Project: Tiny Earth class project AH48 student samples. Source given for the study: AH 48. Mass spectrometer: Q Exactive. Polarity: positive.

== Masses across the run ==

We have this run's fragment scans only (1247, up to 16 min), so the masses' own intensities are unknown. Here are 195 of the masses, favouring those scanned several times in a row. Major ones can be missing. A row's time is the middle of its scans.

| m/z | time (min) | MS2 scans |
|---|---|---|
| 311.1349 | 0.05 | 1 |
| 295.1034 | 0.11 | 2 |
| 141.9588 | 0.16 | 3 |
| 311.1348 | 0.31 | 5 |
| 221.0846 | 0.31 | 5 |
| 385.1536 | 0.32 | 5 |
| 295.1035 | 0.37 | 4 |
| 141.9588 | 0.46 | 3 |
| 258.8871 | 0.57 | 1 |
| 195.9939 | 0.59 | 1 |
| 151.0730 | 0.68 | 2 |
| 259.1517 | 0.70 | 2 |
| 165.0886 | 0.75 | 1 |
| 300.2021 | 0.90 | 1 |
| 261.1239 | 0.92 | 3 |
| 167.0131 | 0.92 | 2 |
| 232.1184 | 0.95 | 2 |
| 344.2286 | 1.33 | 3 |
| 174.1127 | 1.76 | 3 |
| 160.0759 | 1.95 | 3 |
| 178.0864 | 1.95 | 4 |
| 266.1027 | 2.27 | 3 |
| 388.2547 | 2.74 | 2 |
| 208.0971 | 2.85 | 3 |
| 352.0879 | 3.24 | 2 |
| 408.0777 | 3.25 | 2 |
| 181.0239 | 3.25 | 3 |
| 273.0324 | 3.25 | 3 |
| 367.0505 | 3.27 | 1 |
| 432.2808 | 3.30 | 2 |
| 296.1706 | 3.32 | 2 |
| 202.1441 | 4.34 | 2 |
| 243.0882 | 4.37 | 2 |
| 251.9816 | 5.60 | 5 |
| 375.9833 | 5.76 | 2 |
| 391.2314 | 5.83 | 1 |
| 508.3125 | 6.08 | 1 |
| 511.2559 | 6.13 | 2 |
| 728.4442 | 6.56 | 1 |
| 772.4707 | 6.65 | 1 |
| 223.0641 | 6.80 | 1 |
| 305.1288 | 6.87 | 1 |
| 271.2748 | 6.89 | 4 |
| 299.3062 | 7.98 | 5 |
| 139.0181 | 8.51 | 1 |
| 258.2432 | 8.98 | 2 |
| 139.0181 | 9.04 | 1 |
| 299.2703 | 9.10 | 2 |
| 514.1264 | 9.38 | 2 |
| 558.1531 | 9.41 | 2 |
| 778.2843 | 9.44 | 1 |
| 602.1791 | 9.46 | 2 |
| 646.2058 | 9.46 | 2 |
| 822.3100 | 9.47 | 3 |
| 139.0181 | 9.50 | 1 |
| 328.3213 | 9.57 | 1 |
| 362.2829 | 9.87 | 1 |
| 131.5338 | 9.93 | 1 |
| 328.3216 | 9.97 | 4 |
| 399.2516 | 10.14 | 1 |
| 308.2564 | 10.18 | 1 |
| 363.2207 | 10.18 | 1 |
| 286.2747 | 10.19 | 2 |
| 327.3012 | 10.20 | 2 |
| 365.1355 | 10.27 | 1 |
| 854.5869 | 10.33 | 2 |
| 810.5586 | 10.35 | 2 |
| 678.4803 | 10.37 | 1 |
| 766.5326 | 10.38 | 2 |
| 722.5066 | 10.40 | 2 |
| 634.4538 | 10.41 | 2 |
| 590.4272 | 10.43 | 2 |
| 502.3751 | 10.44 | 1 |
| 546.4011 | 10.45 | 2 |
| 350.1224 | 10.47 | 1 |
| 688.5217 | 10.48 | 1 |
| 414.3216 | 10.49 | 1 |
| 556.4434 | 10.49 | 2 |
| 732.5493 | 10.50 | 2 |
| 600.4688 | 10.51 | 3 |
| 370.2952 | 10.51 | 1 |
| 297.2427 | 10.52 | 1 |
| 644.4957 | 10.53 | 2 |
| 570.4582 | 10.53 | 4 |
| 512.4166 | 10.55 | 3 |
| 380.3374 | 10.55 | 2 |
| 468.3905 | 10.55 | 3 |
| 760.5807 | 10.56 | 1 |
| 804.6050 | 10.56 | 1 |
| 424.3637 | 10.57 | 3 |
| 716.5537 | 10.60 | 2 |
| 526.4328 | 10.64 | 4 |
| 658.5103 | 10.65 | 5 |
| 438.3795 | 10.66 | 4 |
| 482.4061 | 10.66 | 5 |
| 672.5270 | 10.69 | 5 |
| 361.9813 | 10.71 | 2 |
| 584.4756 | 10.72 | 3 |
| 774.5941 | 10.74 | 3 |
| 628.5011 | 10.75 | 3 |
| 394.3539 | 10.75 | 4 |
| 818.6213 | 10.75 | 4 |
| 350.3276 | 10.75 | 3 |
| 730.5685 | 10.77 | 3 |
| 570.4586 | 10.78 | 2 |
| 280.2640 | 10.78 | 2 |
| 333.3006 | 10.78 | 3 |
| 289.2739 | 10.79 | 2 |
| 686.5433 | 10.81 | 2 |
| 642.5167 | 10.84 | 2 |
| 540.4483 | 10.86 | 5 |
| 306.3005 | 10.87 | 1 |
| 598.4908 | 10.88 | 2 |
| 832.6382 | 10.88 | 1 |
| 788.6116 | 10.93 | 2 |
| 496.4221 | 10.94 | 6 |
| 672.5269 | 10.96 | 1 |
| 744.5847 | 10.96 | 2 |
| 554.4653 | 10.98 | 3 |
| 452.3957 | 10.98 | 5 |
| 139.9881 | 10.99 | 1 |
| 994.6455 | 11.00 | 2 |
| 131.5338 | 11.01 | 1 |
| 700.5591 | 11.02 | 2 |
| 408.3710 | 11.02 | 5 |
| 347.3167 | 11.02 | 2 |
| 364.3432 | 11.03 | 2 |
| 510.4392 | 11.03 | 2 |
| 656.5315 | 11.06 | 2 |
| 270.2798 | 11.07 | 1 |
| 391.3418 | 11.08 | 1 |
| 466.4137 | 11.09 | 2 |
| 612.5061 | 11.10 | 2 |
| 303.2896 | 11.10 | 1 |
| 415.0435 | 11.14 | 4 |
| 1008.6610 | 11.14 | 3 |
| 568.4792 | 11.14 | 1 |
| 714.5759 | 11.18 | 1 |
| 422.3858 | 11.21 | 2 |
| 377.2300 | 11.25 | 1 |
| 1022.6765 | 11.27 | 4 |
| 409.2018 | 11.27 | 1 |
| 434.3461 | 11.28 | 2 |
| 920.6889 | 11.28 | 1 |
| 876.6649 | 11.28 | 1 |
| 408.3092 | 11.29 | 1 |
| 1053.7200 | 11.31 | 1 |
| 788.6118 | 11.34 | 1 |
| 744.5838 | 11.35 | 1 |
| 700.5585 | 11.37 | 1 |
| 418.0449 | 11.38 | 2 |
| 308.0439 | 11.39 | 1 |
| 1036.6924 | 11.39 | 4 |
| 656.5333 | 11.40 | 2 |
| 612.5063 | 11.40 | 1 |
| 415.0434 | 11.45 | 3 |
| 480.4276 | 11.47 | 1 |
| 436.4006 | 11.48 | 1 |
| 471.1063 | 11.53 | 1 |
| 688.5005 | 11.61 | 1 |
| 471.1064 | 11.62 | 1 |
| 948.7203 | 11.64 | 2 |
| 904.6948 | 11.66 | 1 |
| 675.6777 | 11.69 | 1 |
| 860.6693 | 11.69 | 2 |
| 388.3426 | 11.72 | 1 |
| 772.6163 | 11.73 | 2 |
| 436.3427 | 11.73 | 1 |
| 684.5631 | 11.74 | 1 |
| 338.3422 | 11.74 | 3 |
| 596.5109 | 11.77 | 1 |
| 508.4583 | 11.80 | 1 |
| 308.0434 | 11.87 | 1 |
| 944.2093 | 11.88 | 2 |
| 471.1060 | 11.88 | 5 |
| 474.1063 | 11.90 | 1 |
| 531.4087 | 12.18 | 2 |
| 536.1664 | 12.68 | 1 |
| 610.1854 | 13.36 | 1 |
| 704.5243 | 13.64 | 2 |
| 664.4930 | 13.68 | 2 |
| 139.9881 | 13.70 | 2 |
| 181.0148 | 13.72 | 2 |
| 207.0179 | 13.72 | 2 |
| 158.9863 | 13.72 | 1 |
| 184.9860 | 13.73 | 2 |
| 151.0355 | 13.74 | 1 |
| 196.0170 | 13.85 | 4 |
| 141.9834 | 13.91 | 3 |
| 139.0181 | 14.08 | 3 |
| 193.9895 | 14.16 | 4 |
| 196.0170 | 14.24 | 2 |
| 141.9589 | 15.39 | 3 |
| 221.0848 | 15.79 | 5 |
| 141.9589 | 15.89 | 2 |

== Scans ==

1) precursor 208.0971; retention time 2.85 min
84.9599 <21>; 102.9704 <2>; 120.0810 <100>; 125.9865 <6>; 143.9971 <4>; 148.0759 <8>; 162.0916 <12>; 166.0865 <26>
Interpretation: C11H13NO3, seen as [M+H]+. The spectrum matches N-acetylphenylalanine, CC(=O)NC(Cc1ccccc1)C(=O)O (MSI level 2). Compound class: Organic acids and derivatives / Carboxylic acids and derivatives.
Annotated peaks: 120.0810 C8H10N+ phenylalanine immonium; 162.0916 C10H12NO+ (CH2O2 lost); 166.0865 C9H12NO2+ (C2H2O lost)

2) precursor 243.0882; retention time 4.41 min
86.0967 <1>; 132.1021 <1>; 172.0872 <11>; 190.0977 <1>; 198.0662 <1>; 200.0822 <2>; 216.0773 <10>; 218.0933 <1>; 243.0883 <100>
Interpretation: lumichrome, C12H10N4O2, [M+H]+, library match (level 2). SMILES Cc1cc2nc3nc(O)nc(O)c3nc2cc1C. Compound class: Organoheterocyclic compounds > Pteridines and derivatives.
Annotated peaks: 172.0872 C10H10N3+ (C2HNO2 lost); 198.0662 C11H8N3O+ (CH3NO lost); 200.0822 C11H10N3O+ (HNCO lost); 216.0773 C11H10N3O2+ (HCN lost); 243.0883 C12H11N4O2+ (precursor)

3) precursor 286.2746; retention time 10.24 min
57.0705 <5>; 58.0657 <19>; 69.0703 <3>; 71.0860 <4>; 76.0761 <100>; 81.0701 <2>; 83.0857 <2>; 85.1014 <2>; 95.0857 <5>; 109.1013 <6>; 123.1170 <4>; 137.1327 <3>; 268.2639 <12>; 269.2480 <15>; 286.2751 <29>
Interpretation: [M+H]+ of C17H35NO2; a weak lead is N-(2-hydroxypropyl)tetradecanamide, CCCCCCCCCCCCCC(=O)NCC(C)O or something close to it. Class: Fatty Acyls.
Annotated peaks: 57.0705 C4H9+; 58.0657 C3H8N+; 71.0860 C5H11+; 76.0761 C3H10NO+; 95.0857 C7H11+; 109.1013 C8H13+; 268.2639 C17H34NO+ (H2O lost); 269.2480 C17H33O2+ (NH3 lost); 286.2751 C17H36NO2+ (precursor)

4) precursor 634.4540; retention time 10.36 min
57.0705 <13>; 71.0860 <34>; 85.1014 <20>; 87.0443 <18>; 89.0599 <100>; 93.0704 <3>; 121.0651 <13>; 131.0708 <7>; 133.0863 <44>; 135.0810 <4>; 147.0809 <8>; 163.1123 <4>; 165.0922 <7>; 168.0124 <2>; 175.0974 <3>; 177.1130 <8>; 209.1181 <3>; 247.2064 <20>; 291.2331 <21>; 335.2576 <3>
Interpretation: Level 2: Nonoxynol-9 | C33H60O10 | [M+NH4]+ | CCCCCCCCCc1ccc(OCCOCCOCCOCCOCCOCCOCCOCCOCCO)cc1. Class: Benzenoids > Phenol ethers.
Annotated peaks: 57.0705 C4H9+; 71.0860 C5H11+; 85.1014 C6H13+; 87.0443 C4H7O2+; 89.0599 C4H9O2+; 93.0704 C7H9+; 121.0651 C8H9O+; 131.0708 C6H11O3+; 133.0863 C6H13O3+; 135.0810 C9H11O+; 147.0809 C10H11O+; 163.1123 C11H15O+; 165.0922 C10H13O2+; 175.0974 C8H15O4+; 177.1130 C8H17O4+; 209.1181 C12H17O3+; 247.2064 C17H27O+; 291.2331 C19H31O2+; 335.2576 C21H35O3+

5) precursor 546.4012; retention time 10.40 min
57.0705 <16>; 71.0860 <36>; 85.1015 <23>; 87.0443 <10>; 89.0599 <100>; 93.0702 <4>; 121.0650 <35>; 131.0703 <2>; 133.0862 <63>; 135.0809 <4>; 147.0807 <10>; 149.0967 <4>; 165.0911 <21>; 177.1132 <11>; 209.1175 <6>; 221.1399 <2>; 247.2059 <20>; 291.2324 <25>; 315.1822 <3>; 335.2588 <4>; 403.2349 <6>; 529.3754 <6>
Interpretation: [M+NH4]+ of C29H52O8; a weak lead is CCCCCCCCCc1ccc(OCCOCCOCCOCCOCCOCCOCCO)cc1 or something close to it. Class: Benzene and substituted derivatives.
Chance of each structure for C29H52O8 [M+NH4]+: CCCCCCCCCc1ccc(OCCOCCOCCOCCOCCOCCOCCO)cc1 (22%); CCCCCCC(C)(C)c1ccc(OCCOCCOCCOCCOCCOCCOCCO)cc1 (18%); other (60%)
Annotated peaks: 57.0705 C4H9+; 71.0860 C5H11+; 85.1015 C6H13+; 87.0443 C4H7O2+; 121.0650 C8H9O+; 147.0807 C10H11O+; 149.0967 C10H13O+; 165.0911 C10H13O2+; 209.1175 C12H17O3+; 247.2059 C17H27O+; 291.2324 C19H31O2+; 403.2349 C20H35O8+; 529.3754 C29H53O8+ (NH3 lost)

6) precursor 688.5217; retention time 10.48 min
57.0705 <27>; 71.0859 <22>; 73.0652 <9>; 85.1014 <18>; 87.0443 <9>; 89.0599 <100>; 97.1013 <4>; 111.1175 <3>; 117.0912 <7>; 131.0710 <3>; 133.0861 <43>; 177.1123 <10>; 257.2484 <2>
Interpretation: [M+NH4]+ of C34H70O12; a weak lead is CCCCCCCCCCCCOCCOCCOCCOCCOCCOCCOCCOCCOCCOCCOCCO or something close to it. Class: Organooxygen compounds.
Annotated peaks: 57.0705 C4H9+; 71.0859 C5H11+; 73.0652 C4H9O+; 85.1014 C6H13+; 87.0443 C4H7O2+; 89.0599 C4H9O2+; 117.0912 C6H13O2+; 133.0861 C6H13O3+; 177.1123 C8H17O4+

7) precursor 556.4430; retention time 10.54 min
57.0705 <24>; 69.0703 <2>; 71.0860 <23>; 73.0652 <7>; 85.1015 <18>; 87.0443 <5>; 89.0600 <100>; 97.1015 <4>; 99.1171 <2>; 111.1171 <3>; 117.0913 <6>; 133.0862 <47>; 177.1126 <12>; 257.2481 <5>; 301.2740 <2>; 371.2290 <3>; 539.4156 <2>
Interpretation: [M+NH4]+ of C28H58O9; probably Octaethylene glycol monododecyl ether, CCCCCCCCCCCCOCCOCCOCCOCCOCCOCCOCCOCCO or a near isomer. Class: Organooxygen compounds.
Annotated peaks: 57.0705 C4H9+; 71.0860 C5H11+; 73.0652 C4H9O+; 85.1015 C6H13+; 87.0443 C4H7O2+; 89.0600 C4H9O2+; 97.1015 C7H13+; 117.0913 C6H13O2+; 133.0862 C6H13O3+; 177.1126 C8H17O4+; 257.2481 C16H33O2+

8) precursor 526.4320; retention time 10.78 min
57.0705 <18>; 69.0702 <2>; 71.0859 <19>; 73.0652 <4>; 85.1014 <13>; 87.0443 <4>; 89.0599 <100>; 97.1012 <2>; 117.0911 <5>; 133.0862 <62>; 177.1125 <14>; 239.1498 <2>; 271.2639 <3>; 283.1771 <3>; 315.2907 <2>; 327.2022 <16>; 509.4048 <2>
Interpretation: [M+NH4]+ of C27H56O8; a weak lead is CCCCCCCCCCCCCOCCOCCOCCOCCOCCOCCOCCO or something close to it. Class: Organooxygen compounds.
Annotated peaks: 57.0705 C4H9+; 71.0859 C5H11+; 85.1014 C6H13+; 117.0911 C6H13O2+; 327.2022 C14H31O8+

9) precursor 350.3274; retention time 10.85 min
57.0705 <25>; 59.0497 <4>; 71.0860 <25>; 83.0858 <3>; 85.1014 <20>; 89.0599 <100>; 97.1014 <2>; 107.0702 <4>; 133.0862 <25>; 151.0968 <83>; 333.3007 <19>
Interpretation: [M+NH4]+ of C19H40O4; a weak lead is 2-[2-(2-tridecoxyethoxy)ethoxy]ethanol, CCCCCCCCCCCCCOCCOCCOCCO or something close to it. Class: Organooxygen compounds.
Annotated peaks: 57.0705 C4H9+; 59.0497 C3H7O+; 71.0860 C5H11+; 85.1014 C6H13+; 107.0702 C4H11O3+; 151.0968 C6H15O4+; 333.3007 C19H41O4+ (NH3 lost)

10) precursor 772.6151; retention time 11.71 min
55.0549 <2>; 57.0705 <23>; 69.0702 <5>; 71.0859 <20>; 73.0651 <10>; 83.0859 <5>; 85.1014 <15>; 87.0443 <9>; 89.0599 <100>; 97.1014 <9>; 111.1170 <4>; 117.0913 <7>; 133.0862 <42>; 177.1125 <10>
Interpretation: [M+NH4]+ of C40H82O12; a weak lead is CCCCCCCCCCCCCCCCCCOCCOCCOCCOCCOCCOCCOCCOCCOCCOCCOCCO or something close to it. Class: Organooxygen compounds.
Annotated peaks: 57.0705 C4H9+; 69.0702 C5H9+; 71.0859 C5H11+; 73.0651 C4H9O+; 83.0859 C6H11+; 85.1014 C6H13+; 87.0443 C4H7O2+; 89.0599 C4H9O2+; 97.1014 C7H13+; 117.0913 C6H13O2+; 133.0862 C6H13O3+; 177.1125 C8H17O4+

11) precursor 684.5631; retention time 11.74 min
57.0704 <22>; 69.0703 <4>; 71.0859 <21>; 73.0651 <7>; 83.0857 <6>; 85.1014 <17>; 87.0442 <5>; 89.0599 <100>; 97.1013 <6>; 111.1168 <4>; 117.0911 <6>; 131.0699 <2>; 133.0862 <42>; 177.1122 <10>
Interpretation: [M+NH4]+ of C36H74O10; a weak lead is CCCCCCCCCCCCCCCCCCOCCOCCOCCOCCOCCOCCOCCOCCOCCO or something close to it. Class: Organooxygen compounds.
Annotated peaks: 57.0704 C4H9+; 71.0859 C5H11+; 73.0651 C4H9O+; 83.0857 C6H11+; 85.1014 C6H13+; 87.0442 C4H7O2+; 97.1013 C7H13+; 117.0911 C6H13O2+

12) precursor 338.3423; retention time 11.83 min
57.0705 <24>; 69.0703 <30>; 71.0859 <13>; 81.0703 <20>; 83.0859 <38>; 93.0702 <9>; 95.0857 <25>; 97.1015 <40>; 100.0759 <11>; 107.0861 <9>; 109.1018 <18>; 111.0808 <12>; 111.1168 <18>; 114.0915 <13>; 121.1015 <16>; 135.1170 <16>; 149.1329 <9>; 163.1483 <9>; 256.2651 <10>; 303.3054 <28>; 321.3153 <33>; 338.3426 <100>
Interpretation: Lipid FA 22:1 amide (C22H43NO, [M+H]+), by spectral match. Compound class: fatty acid amide.
Annotated peaks: 57.0705 C4H9+; 69.0703 C5H9+; 71.0859 C5H11+; 81.0703 C6H9+; 83.0859 C6H11+; 93.0702 C7H9+; 95.0857 C7H11+; 97.1015 C7H13+; 100.0759 C5H10NO+; 107.0861 C8H11+; 109.1018 C8H13+; 111.0808 C7H11O+; 111.1168 C8H15+; 114.0915 C6H12NO+; 121.1015 C9H13+; 135.1170 C10H15+; 149.1329 C11H17+; 163.1483 C12H19+; 303.3054 C22H39+ (H2O + NH3 lost); 321.3153 C22H41O+ (NH3 lost); 338.3426 C22H44NO+ (precursor)

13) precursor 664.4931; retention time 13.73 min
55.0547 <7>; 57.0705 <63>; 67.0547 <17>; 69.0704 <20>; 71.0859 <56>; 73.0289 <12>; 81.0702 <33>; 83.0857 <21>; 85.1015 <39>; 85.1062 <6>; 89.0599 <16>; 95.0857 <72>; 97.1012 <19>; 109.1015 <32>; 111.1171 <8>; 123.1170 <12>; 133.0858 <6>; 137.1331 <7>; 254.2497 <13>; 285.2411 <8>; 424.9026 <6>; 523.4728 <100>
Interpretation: Fragments are those of a phosphatidylethanolamine. Mass fits PE 30:0, C35H70NO8P, as [M+H]+.
Annotated peaks: 55.0547 C4H7+; 57.0705 C4H9+; 67.0547 C5H7+; 69.0704 C5H9+; 71.0859 C5H11+; 73.0289 C3H5O2+; 81.0702 C6H9+; 83.0857 C6H11+; 85.1015 C6H13+; 95.0857 C7H11+; 97.1012 C7H13+; 109.1015 C8H13+; 111.1171 C8H15+; 123.1170 C9H15+; 137.1331 C10H17+; 523.4728 C33H63O4+

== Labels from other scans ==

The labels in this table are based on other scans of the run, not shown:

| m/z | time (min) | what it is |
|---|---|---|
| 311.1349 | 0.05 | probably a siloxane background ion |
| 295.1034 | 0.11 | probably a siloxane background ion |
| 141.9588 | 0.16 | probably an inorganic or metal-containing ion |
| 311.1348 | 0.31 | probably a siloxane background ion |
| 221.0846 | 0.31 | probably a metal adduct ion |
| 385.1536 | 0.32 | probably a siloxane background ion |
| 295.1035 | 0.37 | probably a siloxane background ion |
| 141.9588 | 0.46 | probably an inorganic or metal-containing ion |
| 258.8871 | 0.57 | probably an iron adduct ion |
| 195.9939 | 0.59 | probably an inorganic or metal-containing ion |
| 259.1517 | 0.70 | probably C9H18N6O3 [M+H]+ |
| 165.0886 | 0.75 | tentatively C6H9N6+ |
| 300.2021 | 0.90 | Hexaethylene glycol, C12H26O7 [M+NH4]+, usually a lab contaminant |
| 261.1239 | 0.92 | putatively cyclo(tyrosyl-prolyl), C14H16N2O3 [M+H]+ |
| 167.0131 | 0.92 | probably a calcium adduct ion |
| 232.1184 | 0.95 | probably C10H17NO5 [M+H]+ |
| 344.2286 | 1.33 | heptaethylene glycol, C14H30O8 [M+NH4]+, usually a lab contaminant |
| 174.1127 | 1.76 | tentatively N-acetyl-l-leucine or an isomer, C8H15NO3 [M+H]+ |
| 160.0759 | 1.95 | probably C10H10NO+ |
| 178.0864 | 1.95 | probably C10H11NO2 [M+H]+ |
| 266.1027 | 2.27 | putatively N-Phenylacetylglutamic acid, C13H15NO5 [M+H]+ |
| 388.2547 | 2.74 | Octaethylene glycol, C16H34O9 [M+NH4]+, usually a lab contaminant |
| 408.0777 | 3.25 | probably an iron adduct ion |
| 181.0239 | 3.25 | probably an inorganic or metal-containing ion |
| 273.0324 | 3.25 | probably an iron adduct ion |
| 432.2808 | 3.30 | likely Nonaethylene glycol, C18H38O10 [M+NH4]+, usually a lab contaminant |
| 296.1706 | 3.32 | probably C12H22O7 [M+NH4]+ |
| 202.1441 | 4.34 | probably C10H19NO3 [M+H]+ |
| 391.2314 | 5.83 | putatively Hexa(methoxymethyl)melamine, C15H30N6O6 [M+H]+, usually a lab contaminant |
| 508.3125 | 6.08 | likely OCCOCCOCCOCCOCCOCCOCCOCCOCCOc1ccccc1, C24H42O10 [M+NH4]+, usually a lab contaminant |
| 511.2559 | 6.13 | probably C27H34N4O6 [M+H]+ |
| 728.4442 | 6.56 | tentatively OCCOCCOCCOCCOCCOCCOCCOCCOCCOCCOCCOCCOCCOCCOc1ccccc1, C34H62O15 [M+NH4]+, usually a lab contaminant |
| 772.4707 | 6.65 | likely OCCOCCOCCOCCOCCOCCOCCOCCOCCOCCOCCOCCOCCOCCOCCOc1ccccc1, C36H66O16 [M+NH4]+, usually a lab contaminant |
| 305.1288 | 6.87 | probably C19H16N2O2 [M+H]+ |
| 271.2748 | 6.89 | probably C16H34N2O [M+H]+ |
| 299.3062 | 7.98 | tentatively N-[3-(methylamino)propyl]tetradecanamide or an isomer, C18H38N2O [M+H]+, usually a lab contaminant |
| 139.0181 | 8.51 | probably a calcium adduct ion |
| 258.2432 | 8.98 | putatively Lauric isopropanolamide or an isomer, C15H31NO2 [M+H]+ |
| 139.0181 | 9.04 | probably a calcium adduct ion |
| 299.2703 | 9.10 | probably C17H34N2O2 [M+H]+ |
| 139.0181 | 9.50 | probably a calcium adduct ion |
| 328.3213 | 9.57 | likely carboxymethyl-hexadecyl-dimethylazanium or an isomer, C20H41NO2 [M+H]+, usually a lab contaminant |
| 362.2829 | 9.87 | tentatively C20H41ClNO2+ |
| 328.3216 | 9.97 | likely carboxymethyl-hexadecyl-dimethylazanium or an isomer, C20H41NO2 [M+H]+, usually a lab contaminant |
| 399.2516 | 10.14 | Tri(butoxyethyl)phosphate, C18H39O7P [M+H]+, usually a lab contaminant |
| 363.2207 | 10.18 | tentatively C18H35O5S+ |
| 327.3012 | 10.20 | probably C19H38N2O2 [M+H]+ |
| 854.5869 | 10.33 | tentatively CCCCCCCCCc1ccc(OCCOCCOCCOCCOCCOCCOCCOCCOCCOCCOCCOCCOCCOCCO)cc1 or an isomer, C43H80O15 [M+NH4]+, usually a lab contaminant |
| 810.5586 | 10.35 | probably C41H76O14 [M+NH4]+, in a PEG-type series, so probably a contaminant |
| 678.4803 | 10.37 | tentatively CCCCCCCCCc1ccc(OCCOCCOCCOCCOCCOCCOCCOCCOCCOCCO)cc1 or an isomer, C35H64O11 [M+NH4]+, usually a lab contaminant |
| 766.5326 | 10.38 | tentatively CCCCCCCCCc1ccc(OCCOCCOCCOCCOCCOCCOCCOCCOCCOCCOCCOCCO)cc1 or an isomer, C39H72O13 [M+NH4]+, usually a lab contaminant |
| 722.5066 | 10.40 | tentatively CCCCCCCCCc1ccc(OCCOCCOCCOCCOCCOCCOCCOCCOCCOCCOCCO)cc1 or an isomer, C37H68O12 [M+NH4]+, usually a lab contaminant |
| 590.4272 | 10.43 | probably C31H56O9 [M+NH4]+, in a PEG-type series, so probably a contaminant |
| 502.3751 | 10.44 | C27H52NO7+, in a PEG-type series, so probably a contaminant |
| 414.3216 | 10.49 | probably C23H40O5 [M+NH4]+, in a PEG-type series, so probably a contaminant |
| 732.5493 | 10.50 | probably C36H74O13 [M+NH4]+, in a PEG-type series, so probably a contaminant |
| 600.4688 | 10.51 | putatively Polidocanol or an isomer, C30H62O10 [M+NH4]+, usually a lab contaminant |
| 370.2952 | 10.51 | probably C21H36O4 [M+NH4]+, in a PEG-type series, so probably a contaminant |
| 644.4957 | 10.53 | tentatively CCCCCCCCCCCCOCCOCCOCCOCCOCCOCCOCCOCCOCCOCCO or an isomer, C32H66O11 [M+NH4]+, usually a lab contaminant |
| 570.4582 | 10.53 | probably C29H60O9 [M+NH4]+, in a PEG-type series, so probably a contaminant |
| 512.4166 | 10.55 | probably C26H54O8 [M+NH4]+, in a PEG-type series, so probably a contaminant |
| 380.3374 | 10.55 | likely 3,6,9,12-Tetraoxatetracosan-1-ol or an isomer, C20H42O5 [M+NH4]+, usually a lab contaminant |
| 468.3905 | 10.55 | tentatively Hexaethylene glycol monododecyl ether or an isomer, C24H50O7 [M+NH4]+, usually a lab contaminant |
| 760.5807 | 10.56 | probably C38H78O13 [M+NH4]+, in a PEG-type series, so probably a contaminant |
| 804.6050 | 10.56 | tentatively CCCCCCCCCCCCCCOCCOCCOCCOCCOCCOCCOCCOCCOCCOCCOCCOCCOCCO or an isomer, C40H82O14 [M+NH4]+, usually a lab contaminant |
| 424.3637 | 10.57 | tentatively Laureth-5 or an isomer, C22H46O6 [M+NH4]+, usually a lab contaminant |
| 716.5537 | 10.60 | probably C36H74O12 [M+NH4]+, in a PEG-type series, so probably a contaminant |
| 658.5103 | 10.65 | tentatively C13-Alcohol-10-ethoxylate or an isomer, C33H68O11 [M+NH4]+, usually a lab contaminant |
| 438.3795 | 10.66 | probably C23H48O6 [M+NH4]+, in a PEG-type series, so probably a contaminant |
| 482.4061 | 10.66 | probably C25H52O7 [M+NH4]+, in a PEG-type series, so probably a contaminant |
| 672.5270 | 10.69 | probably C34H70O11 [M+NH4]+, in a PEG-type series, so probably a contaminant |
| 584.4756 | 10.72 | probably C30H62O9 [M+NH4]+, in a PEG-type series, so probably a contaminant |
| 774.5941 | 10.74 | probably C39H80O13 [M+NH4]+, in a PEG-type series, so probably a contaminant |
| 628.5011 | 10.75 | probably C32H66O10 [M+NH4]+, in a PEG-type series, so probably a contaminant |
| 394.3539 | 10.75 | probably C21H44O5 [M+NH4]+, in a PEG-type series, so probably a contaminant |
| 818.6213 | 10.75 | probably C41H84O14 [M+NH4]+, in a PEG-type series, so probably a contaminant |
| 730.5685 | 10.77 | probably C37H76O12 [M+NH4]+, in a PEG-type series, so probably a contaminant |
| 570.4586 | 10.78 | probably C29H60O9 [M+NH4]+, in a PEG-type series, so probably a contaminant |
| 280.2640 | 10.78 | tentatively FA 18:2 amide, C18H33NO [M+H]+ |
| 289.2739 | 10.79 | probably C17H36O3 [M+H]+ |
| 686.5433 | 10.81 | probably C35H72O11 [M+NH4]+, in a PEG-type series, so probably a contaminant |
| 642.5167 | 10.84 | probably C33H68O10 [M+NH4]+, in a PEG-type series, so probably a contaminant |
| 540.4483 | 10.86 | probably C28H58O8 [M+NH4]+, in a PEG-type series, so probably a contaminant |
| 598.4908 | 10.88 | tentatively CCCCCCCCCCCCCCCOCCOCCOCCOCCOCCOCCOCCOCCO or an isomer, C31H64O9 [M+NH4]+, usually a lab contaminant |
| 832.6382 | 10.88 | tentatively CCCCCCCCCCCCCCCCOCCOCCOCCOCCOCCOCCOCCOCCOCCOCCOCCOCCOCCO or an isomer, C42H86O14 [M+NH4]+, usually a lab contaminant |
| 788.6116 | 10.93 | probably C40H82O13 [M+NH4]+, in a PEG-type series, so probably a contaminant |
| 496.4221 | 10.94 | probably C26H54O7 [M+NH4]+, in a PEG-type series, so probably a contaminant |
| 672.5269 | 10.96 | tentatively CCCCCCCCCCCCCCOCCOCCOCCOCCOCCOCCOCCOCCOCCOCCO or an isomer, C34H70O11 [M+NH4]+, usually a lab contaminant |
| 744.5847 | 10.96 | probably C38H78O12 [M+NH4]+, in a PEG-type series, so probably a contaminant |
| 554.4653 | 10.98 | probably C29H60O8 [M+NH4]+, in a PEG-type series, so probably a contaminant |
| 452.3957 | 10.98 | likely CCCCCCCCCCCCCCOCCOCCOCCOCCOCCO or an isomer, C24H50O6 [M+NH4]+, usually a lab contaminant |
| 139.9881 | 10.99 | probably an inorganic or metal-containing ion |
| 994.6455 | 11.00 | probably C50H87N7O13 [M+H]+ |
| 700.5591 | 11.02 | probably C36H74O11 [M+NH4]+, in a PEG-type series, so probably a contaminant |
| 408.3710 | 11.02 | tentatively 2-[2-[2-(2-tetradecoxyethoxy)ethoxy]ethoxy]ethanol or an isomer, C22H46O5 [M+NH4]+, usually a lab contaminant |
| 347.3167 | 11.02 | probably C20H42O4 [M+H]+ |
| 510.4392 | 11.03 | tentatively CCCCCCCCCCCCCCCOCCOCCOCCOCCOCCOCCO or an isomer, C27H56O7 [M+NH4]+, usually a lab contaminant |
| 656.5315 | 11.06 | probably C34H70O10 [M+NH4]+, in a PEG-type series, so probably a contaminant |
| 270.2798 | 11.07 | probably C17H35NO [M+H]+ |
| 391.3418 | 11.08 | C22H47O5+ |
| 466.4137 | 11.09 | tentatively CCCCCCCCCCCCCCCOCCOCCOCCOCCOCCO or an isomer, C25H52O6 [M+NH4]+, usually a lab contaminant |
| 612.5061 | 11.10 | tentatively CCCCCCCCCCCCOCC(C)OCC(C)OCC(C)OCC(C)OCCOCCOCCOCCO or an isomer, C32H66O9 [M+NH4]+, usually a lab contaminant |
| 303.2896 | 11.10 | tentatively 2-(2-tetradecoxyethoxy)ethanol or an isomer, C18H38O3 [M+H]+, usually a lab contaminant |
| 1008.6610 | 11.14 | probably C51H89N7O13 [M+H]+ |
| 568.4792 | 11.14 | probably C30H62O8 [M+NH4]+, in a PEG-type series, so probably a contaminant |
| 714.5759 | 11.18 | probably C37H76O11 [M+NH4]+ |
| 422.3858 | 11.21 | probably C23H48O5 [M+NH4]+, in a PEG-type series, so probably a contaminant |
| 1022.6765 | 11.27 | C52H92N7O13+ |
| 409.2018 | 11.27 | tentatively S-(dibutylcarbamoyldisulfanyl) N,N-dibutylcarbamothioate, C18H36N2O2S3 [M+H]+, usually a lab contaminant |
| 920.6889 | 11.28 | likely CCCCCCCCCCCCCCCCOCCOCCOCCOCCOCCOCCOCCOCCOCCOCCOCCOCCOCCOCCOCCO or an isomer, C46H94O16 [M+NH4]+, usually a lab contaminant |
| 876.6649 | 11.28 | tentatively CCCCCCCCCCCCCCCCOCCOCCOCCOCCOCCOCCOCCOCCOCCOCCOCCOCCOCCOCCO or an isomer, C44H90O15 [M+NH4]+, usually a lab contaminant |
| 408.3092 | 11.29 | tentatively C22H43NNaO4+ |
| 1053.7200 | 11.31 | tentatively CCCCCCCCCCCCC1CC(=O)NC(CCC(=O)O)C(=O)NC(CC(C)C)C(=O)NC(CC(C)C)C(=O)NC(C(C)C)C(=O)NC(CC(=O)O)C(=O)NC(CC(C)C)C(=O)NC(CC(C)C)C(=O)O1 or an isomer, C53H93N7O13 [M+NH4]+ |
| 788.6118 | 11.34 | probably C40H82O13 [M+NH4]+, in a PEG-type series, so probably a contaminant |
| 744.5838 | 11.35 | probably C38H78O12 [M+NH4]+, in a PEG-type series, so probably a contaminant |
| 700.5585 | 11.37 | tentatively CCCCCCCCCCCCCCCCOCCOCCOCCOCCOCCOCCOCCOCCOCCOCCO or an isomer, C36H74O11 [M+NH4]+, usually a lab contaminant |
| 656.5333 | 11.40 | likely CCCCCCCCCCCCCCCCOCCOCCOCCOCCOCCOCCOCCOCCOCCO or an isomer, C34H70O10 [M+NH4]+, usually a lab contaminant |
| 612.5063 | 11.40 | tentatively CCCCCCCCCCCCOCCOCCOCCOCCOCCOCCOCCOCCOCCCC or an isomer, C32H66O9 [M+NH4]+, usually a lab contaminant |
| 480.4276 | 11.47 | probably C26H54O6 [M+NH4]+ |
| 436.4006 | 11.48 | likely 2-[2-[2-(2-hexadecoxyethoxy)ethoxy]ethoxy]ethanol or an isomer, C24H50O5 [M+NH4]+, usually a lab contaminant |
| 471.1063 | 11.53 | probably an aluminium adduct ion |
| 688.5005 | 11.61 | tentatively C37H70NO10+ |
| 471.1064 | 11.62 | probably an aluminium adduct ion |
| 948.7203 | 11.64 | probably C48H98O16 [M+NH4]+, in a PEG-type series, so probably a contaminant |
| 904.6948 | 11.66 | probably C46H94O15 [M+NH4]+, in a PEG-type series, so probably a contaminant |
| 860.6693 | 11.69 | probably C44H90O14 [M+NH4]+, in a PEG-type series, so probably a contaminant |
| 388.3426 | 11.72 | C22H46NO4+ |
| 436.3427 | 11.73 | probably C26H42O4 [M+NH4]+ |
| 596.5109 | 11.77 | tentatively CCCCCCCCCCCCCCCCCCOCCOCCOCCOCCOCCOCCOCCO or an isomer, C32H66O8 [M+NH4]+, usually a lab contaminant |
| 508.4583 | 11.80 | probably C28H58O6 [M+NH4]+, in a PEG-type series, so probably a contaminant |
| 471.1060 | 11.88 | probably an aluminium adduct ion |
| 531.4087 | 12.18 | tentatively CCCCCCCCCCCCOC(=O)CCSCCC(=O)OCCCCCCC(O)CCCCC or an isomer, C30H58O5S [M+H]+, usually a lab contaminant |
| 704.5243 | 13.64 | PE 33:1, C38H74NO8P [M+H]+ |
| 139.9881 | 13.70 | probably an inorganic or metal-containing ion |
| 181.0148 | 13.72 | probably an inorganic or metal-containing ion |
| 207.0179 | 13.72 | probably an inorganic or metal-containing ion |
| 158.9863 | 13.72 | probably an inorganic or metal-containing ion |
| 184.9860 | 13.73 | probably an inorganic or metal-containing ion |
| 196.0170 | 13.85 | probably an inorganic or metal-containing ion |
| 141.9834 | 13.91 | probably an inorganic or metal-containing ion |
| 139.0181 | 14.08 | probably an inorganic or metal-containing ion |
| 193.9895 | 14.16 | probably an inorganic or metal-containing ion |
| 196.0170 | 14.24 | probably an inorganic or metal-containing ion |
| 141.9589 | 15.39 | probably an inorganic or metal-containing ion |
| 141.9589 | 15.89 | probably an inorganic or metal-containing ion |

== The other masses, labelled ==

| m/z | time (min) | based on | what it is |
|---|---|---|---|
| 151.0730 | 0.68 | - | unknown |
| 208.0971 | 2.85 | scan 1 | putatively N-acetylphenylalanine, C11H13NO3 [M+H]+ |
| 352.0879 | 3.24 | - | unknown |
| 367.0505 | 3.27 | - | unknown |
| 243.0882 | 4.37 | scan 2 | putatively lumichrome, C12H10N4O2 [M+H]+ |
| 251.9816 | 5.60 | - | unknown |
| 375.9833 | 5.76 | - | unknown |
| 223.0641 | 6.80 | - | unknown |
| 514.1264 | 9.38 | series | probably an ethoxylated polymer, one of a series with steps of C2H4O |
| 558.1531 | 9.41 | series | probably an ethoxylated polymer, one of a series with steps of C2H4O |
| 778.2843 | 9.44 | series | probably an ethoxylated polymer, one of a series with steps of C2H4O |
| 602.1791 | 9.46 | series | probably an ethoxylated polymer, one of a series with steps of C2H4O |
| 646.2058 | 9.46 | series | probably an ethoxylated polymer, one of a series with steps of C2H4O |
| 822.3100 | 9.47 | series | probably an ethoxylated polymer, one of a series with steps of C2H4O |
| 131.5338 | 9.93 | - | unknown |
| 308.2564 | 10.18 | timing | probably [M+Na]+ of the molecule that gives 286.2747 (tentatively N-(2-hydroxypropyl)tetradecanamide or an isomer), usually a lab contaminant |
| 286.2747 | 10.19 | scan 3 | tentatively N-(2-hydroxypropyl)tetradecanamide or an isomer, C17H35NO2 [M+H]+, usually a lab contaminant |
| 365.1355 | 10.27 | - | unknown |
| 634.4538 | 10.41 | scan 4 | putatively Nonoxynol-9, C33H60O10 [M+NH4]+, usually a lab contaminant |
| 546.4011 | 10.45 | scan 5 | tentatively CCCCCCCCCc1ccc(OCCOCCOCCOCCOCCOCCOCCO)cc1 or an isomer, C29H52O8 [M+NH4]+, usually a lab contaminant |
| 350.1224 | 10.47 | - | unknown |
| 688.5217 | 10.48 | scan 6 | tentatively CCCCCCCCCCCCOCCOCCOCCOCCOCCOCCOCCOCCOCCOCCOCCO or an isomer, C34H70O12 [M+NH4]+, usually a lab contaminant |
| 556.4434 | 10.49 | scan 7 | likely Octaethylene glycol monododecyl ether or an isomer, C28H58O9 [M+NH4]+, usually a lab contaminant |
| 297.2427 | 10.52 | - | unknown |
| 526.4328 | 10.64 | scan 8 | tentatively CCCCCCCCCCCCCOCCOCCOCCOCCOCCOCCOCCO or an isomer, C27H56O8 [M+NH4]+, usually a lab contaminant |
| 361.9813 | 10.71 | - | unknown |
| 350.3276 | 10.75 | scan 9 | tentatively 2-[2-(2-tridecoxyethoxy)ethoxy]ethanol or an isomer, C19H40O4 [M+NH4]+, usually a lab contaminant |
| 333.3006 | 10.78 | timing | probably [M+H]+ of the molecule that gives 350.3276 (tentatively 2-[2-(2-tridecoxyethoxy)ethoxy]ethanol or an isomer), usually a lab contaminant |
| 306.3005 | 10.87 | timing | probably [M+NH4]+ of the molecule that gives 289.2739 (C17H36O3) |
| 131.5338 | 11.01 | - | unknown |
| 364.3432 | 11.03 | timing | probably [M+NH4]+ of the molecule that gives 347.3167 (C20H42O4) |
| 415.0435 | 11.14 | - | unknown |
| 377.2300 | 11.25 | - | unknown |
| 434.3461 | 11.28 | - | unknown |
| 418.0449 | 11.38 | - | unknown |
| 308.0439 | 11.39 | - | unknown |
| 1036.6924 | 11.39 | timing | probably [M+H]+ of the molecule that gives 1053.7200 (C53H93N7O13) |
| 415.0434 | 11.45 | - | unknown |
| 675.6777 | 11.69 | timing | probably [2M+H]+ of the molecule that gives 338.3422 (putatively FA 22:1 amide), usually a lab contaminant |
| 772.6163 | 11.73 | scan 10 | tentatively CCCCCCCCCCCCCCCCCCOCCOCCOCCOCCOCCOCCOCCOCCOCCOCCOCCO or an isomer, C40H82O12 [M+NH4]+, usually a lab contaminant |
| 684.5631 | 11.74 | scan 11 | tentatively CCCCCCCCCCCCCCCCCCOCCOCCOCCOCCOCCOCCOCCOCCOCCO or an isomer, C36H74O10 [M+NH4]+, usually a lab contaminant |
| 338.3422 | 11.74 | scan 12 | putatively FA 22:1 amide, C22H43NO [M+H]+, usually a lab contaminant |
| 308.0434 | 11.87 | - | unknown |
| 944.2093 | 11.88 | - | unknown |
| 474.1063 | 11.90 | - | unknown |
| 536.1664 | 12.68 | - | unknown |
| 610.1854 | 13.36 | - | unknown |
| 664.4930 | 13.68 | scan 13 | PE 30:0, C35H70NO8P [M+H]+ |
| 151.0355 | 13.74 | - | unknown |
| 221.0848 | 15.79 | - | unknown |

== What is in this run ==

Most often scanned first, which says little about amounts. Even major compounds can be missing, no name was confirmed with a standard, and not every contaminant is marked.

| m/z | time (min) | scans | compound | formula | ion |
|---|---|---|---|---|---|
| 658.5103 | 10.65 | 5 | tentatively C13-Alcohol-10-ethoxylate or an isomer, usually a lab contaminant | C33H68O11 | [M+NH4]+ |
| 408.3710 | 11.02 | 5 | tentatively 2-[2-[2-(2-tetradecoxyethoxy)ethoxy]ethoxy]ethanol or an isomer, usually a lab contaminant | C22H46O5 | [M+NH4]+ |
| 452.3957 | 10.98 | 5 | likely CCCCCCCCCCCCCCOCCOCCOCCOCCOCCO or an isomer, usually a lab contaminant | C24H50O6 | [M+NH4]+ |
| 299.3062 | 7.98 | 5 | tentatively N-[3-(methylamino)propyl]tetradecanamide or an isomer, usually a lab contaminant | C18H38N2O | [M+H]+ |
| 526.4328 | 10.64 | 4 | tentatively CCCCCCCCCCCCCOCCOCCOCCOCCOCCOCCOCCO or an isomer, usually a lab contaminant | C27H56O8 | [M+NH4]+ |
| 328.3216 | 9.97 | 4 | likely carboxymethyl-hexadecyl-dimethylazanium or an isomer, usually a lab contaminant | C20H41NO2 | [M+H]+ |
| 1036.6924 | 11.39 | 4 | tentatively CCCCCCCCCCCCC1CC(=O)NC(CCC(=O)O)C(=O)NC(CC(C)C)C(=O)NC(CC(C)C)C(=O)NC(C(C)C)C(=O)NC(CC(=O)O)C(=O)NC(CC(C)C)C(=O)NC(CC(C)C)C(=O)O1 or an isomer | C53H93N7O13 | probably [M+H]+ |
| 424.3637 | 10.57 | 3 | tentatively Laureth-5 or an isomer, usually a lab contaminant | C22H46O6 | [M+NH4]+ |
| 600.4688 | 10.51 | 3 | putatively Polidocanol or an isomer, usually a lab contaminant | C30H62O10 | [M+NH4]+ |
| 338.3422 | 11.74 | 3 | putatively FA 22:1 amide, usually a lab contaminant | C22H43NO | [M+H]+ |
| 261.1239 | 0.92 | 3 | putatively cyclo(tyrosyl-prolyl) | C14H16N2O3 | [M+H]+ |
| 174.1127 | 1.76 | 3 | tentatively N-acetyl-l-leucine or an isomer | C8H15NO3 | [M+H]+ |
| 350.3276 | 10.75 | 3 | tentatively 2-[2-(2-tridecoxyethoxy)ethoxy]ethanol or an isomer, usually a lab contaminant | C19H40O4 | [M+NH4]+ |
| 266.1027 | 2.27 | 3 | putatively N-Phenylacetylglutamic acid | C13H15NO5 | [M+H]+ |
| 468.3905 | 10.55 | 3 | tentatively Hexaethylene glycol monododecyl ether or an isomer, usually a lab contaminant | C24H50O7 | [M+NH4]+ |
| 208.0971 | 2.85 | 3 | putatively N-acetylphenylalanine | C11H13NO3 | [M+H]+ |
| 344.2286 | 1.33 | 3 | heptaethylene glycol, usually a lab contaminant | C14H30O8 | [M+NH4]+ |
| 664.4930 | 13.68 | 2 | PE 30:0 | C35H70NO8P | [M+H]+ |
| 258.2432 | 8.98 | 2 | putatively Lauric isopropanolamide or an isomer | C15H31NO2 | [M+H]+ |
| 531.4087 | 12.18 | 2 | tentatively CCCCCCCCCCCCOC(=O)CCSCCC(=O)OCCCCCCC(O)CCCCC or an isomer, usually a lab contaminant | C30H58O5S | [M+H]+ |
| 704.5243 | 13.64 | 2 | PE 33:1 | C38H74NO8P | [M+H]+ |
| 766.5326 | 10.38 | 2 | tentatively CCCCCCCCCc1ccc(OCCOCCOCCOCCOCCOCCOCCOCCOCCOCCOCCOCCO)cc1 or an isomer, usually a lab contaminant | C39H72O13 | [M+NH4]+ |
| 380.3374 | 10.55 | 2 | likely 3,6,9,12-Tetraoxatetracosan-1-ol or an isomer, usually a lab contaminant | C20H42O5 | [M+NH4]+ |
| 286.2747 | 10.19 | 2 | tentatively N-(2-hydroxypropyl)tetradecanamide or an isomer, usually a lab contaminant | C17H35NO2 | [M+H]+ |
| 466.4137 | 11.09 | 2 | tentatively CCCCCCCCCCCCCCCOCCOCCOCCOCCOCCO or an isomer, usually a lab contaminant | C25H52O6 | [M+NH4]+ |
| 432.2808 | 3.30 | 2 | likely Nonaethylene glycol, usually a lab contaminant | C18H38O10 | [M+NH4]+ |
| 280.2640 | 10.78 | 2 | tentatively FA 18:2 amide | C18H33NO | [M+H]+ |
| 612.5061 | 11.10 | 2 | tentatively CCCCCCCCCCCCOCC(C)OCC(C)OCC(C)OCC(C)OCCOCCOCCOCCO or an isomer, usually a lab contaminant | C32H66O9 | [M+NH4]+ |
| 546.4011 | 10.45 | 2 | tentatively CCCCCCCCCc1ccc(OCCOCCOCCOCCOCCOCCOCCO)cc1 or an isomer, usually a lab contaminant | C29H52O8 | [M+NH4]+ |
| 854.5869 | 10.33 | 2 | tentatively CCCCCCCCCc1ccc(OCCOCCOCCOCCOCCOCCOCCOCCOCCOCCOCCOCCOCCOCCO)cc1 or an isomer, usually a lab contaminant | C43H80O15 | [M+NH4]+ |
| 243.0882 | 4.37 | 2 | putatively lumichrome | C12H10N4O2 | [M+H]+ |
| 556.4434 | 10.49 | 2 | likely Octaethylene glycol monododecyl ether or an isomer, usually a lab contaminant | C28H58O9 | [M+NH4]+ |
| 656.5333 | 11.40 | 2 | likely CCCCCCCCCCCCCCCCOCCOCCOCCOCCOCCOCCOCCOCCOCCO or an isomer, usually a lab contaminant | C34H70O10 | [M+NH4]+ |
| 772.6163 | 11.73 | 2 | tentatively CCCCCCCCCCCCCCCCCCOCCOCCOCCOCCOCCOCCOCCOCCOCCOCCOCCO or an isomer, usually a lab contaminant | C40H82O12 | [M+NH4]+ |
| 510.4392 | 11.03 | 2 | tentatively CCCCCCCCCCCCCCCOCCOCCOCCOCCOCCOCCO or an isomer, usually a lab contaminant | C27H56O7 | [M+NH4]+ |
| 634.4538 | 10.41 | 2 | putatively Nonoxynol-9, usually a lab contaminant | C33H60O10 | [M+NH4]+ |
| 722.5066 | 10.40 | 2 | tentatively CCCCCCCCCc1ccc(OCCOCCOCCOCCOCCOCCOCCOCCOCCOCCOCCO)cc1 or an isomer, usually a lab contaminant | C37H68O12 | [M+NH4]+ |
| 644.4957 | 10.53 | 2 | tentatively CCCCCCCCCCCCOCCOCCOCCOCCOCCOCCOCCOCCOCCOCCO or an isomer, usually a lab contaminant | C32H66O11 | [M+NH4]+ |
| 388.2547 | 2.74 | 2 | Octaethylene glycol, usually a lab contaminant | C16H34O9 | [M+NH4]+ |
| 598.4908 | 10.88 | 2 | tentatively CCCCCCCCCCCCCCCOCCOCCOCCOCCOCCOCCOCCOCCO or an isomer, usually a lab contaminant | C31H64O9 | [M+NH4]+ |
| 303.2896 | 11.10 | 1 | tentatively 2-(2-tetradecoxyethoxy)ethanol or an isomer, usually a lab contaminant | C18H38O3 | [M+H]+ |
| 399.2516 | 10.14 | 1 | Tri(butoxyethyl)phosphate, usually a lab contaminant | C18H39O7P | [M+H]+ |
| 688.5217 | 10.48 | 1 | tentatively CCCCCCCCCCCCOCCOCCOCCOCCOCCOCCOCCOCCOCCOCCOCCO or an isomer, usually a lab contaminant | C34H70O12 | [M+NH4]+ |
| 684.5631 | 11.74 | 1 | tentatively CCCCCCCCCCCCCCCCCCOCCOCCOCCOCCOCCOCCOCCOCCOCCO or an isomer, usually a lab contaminant | C36H74O10 | [M+NH4]+ |
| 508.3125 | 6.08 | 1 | likely OCCOCCOCCOCCOCCOCCOCCOCCOCCOc1ccccc1, usually a lab contaminant | C24H42O10 | [M+NH4]+ |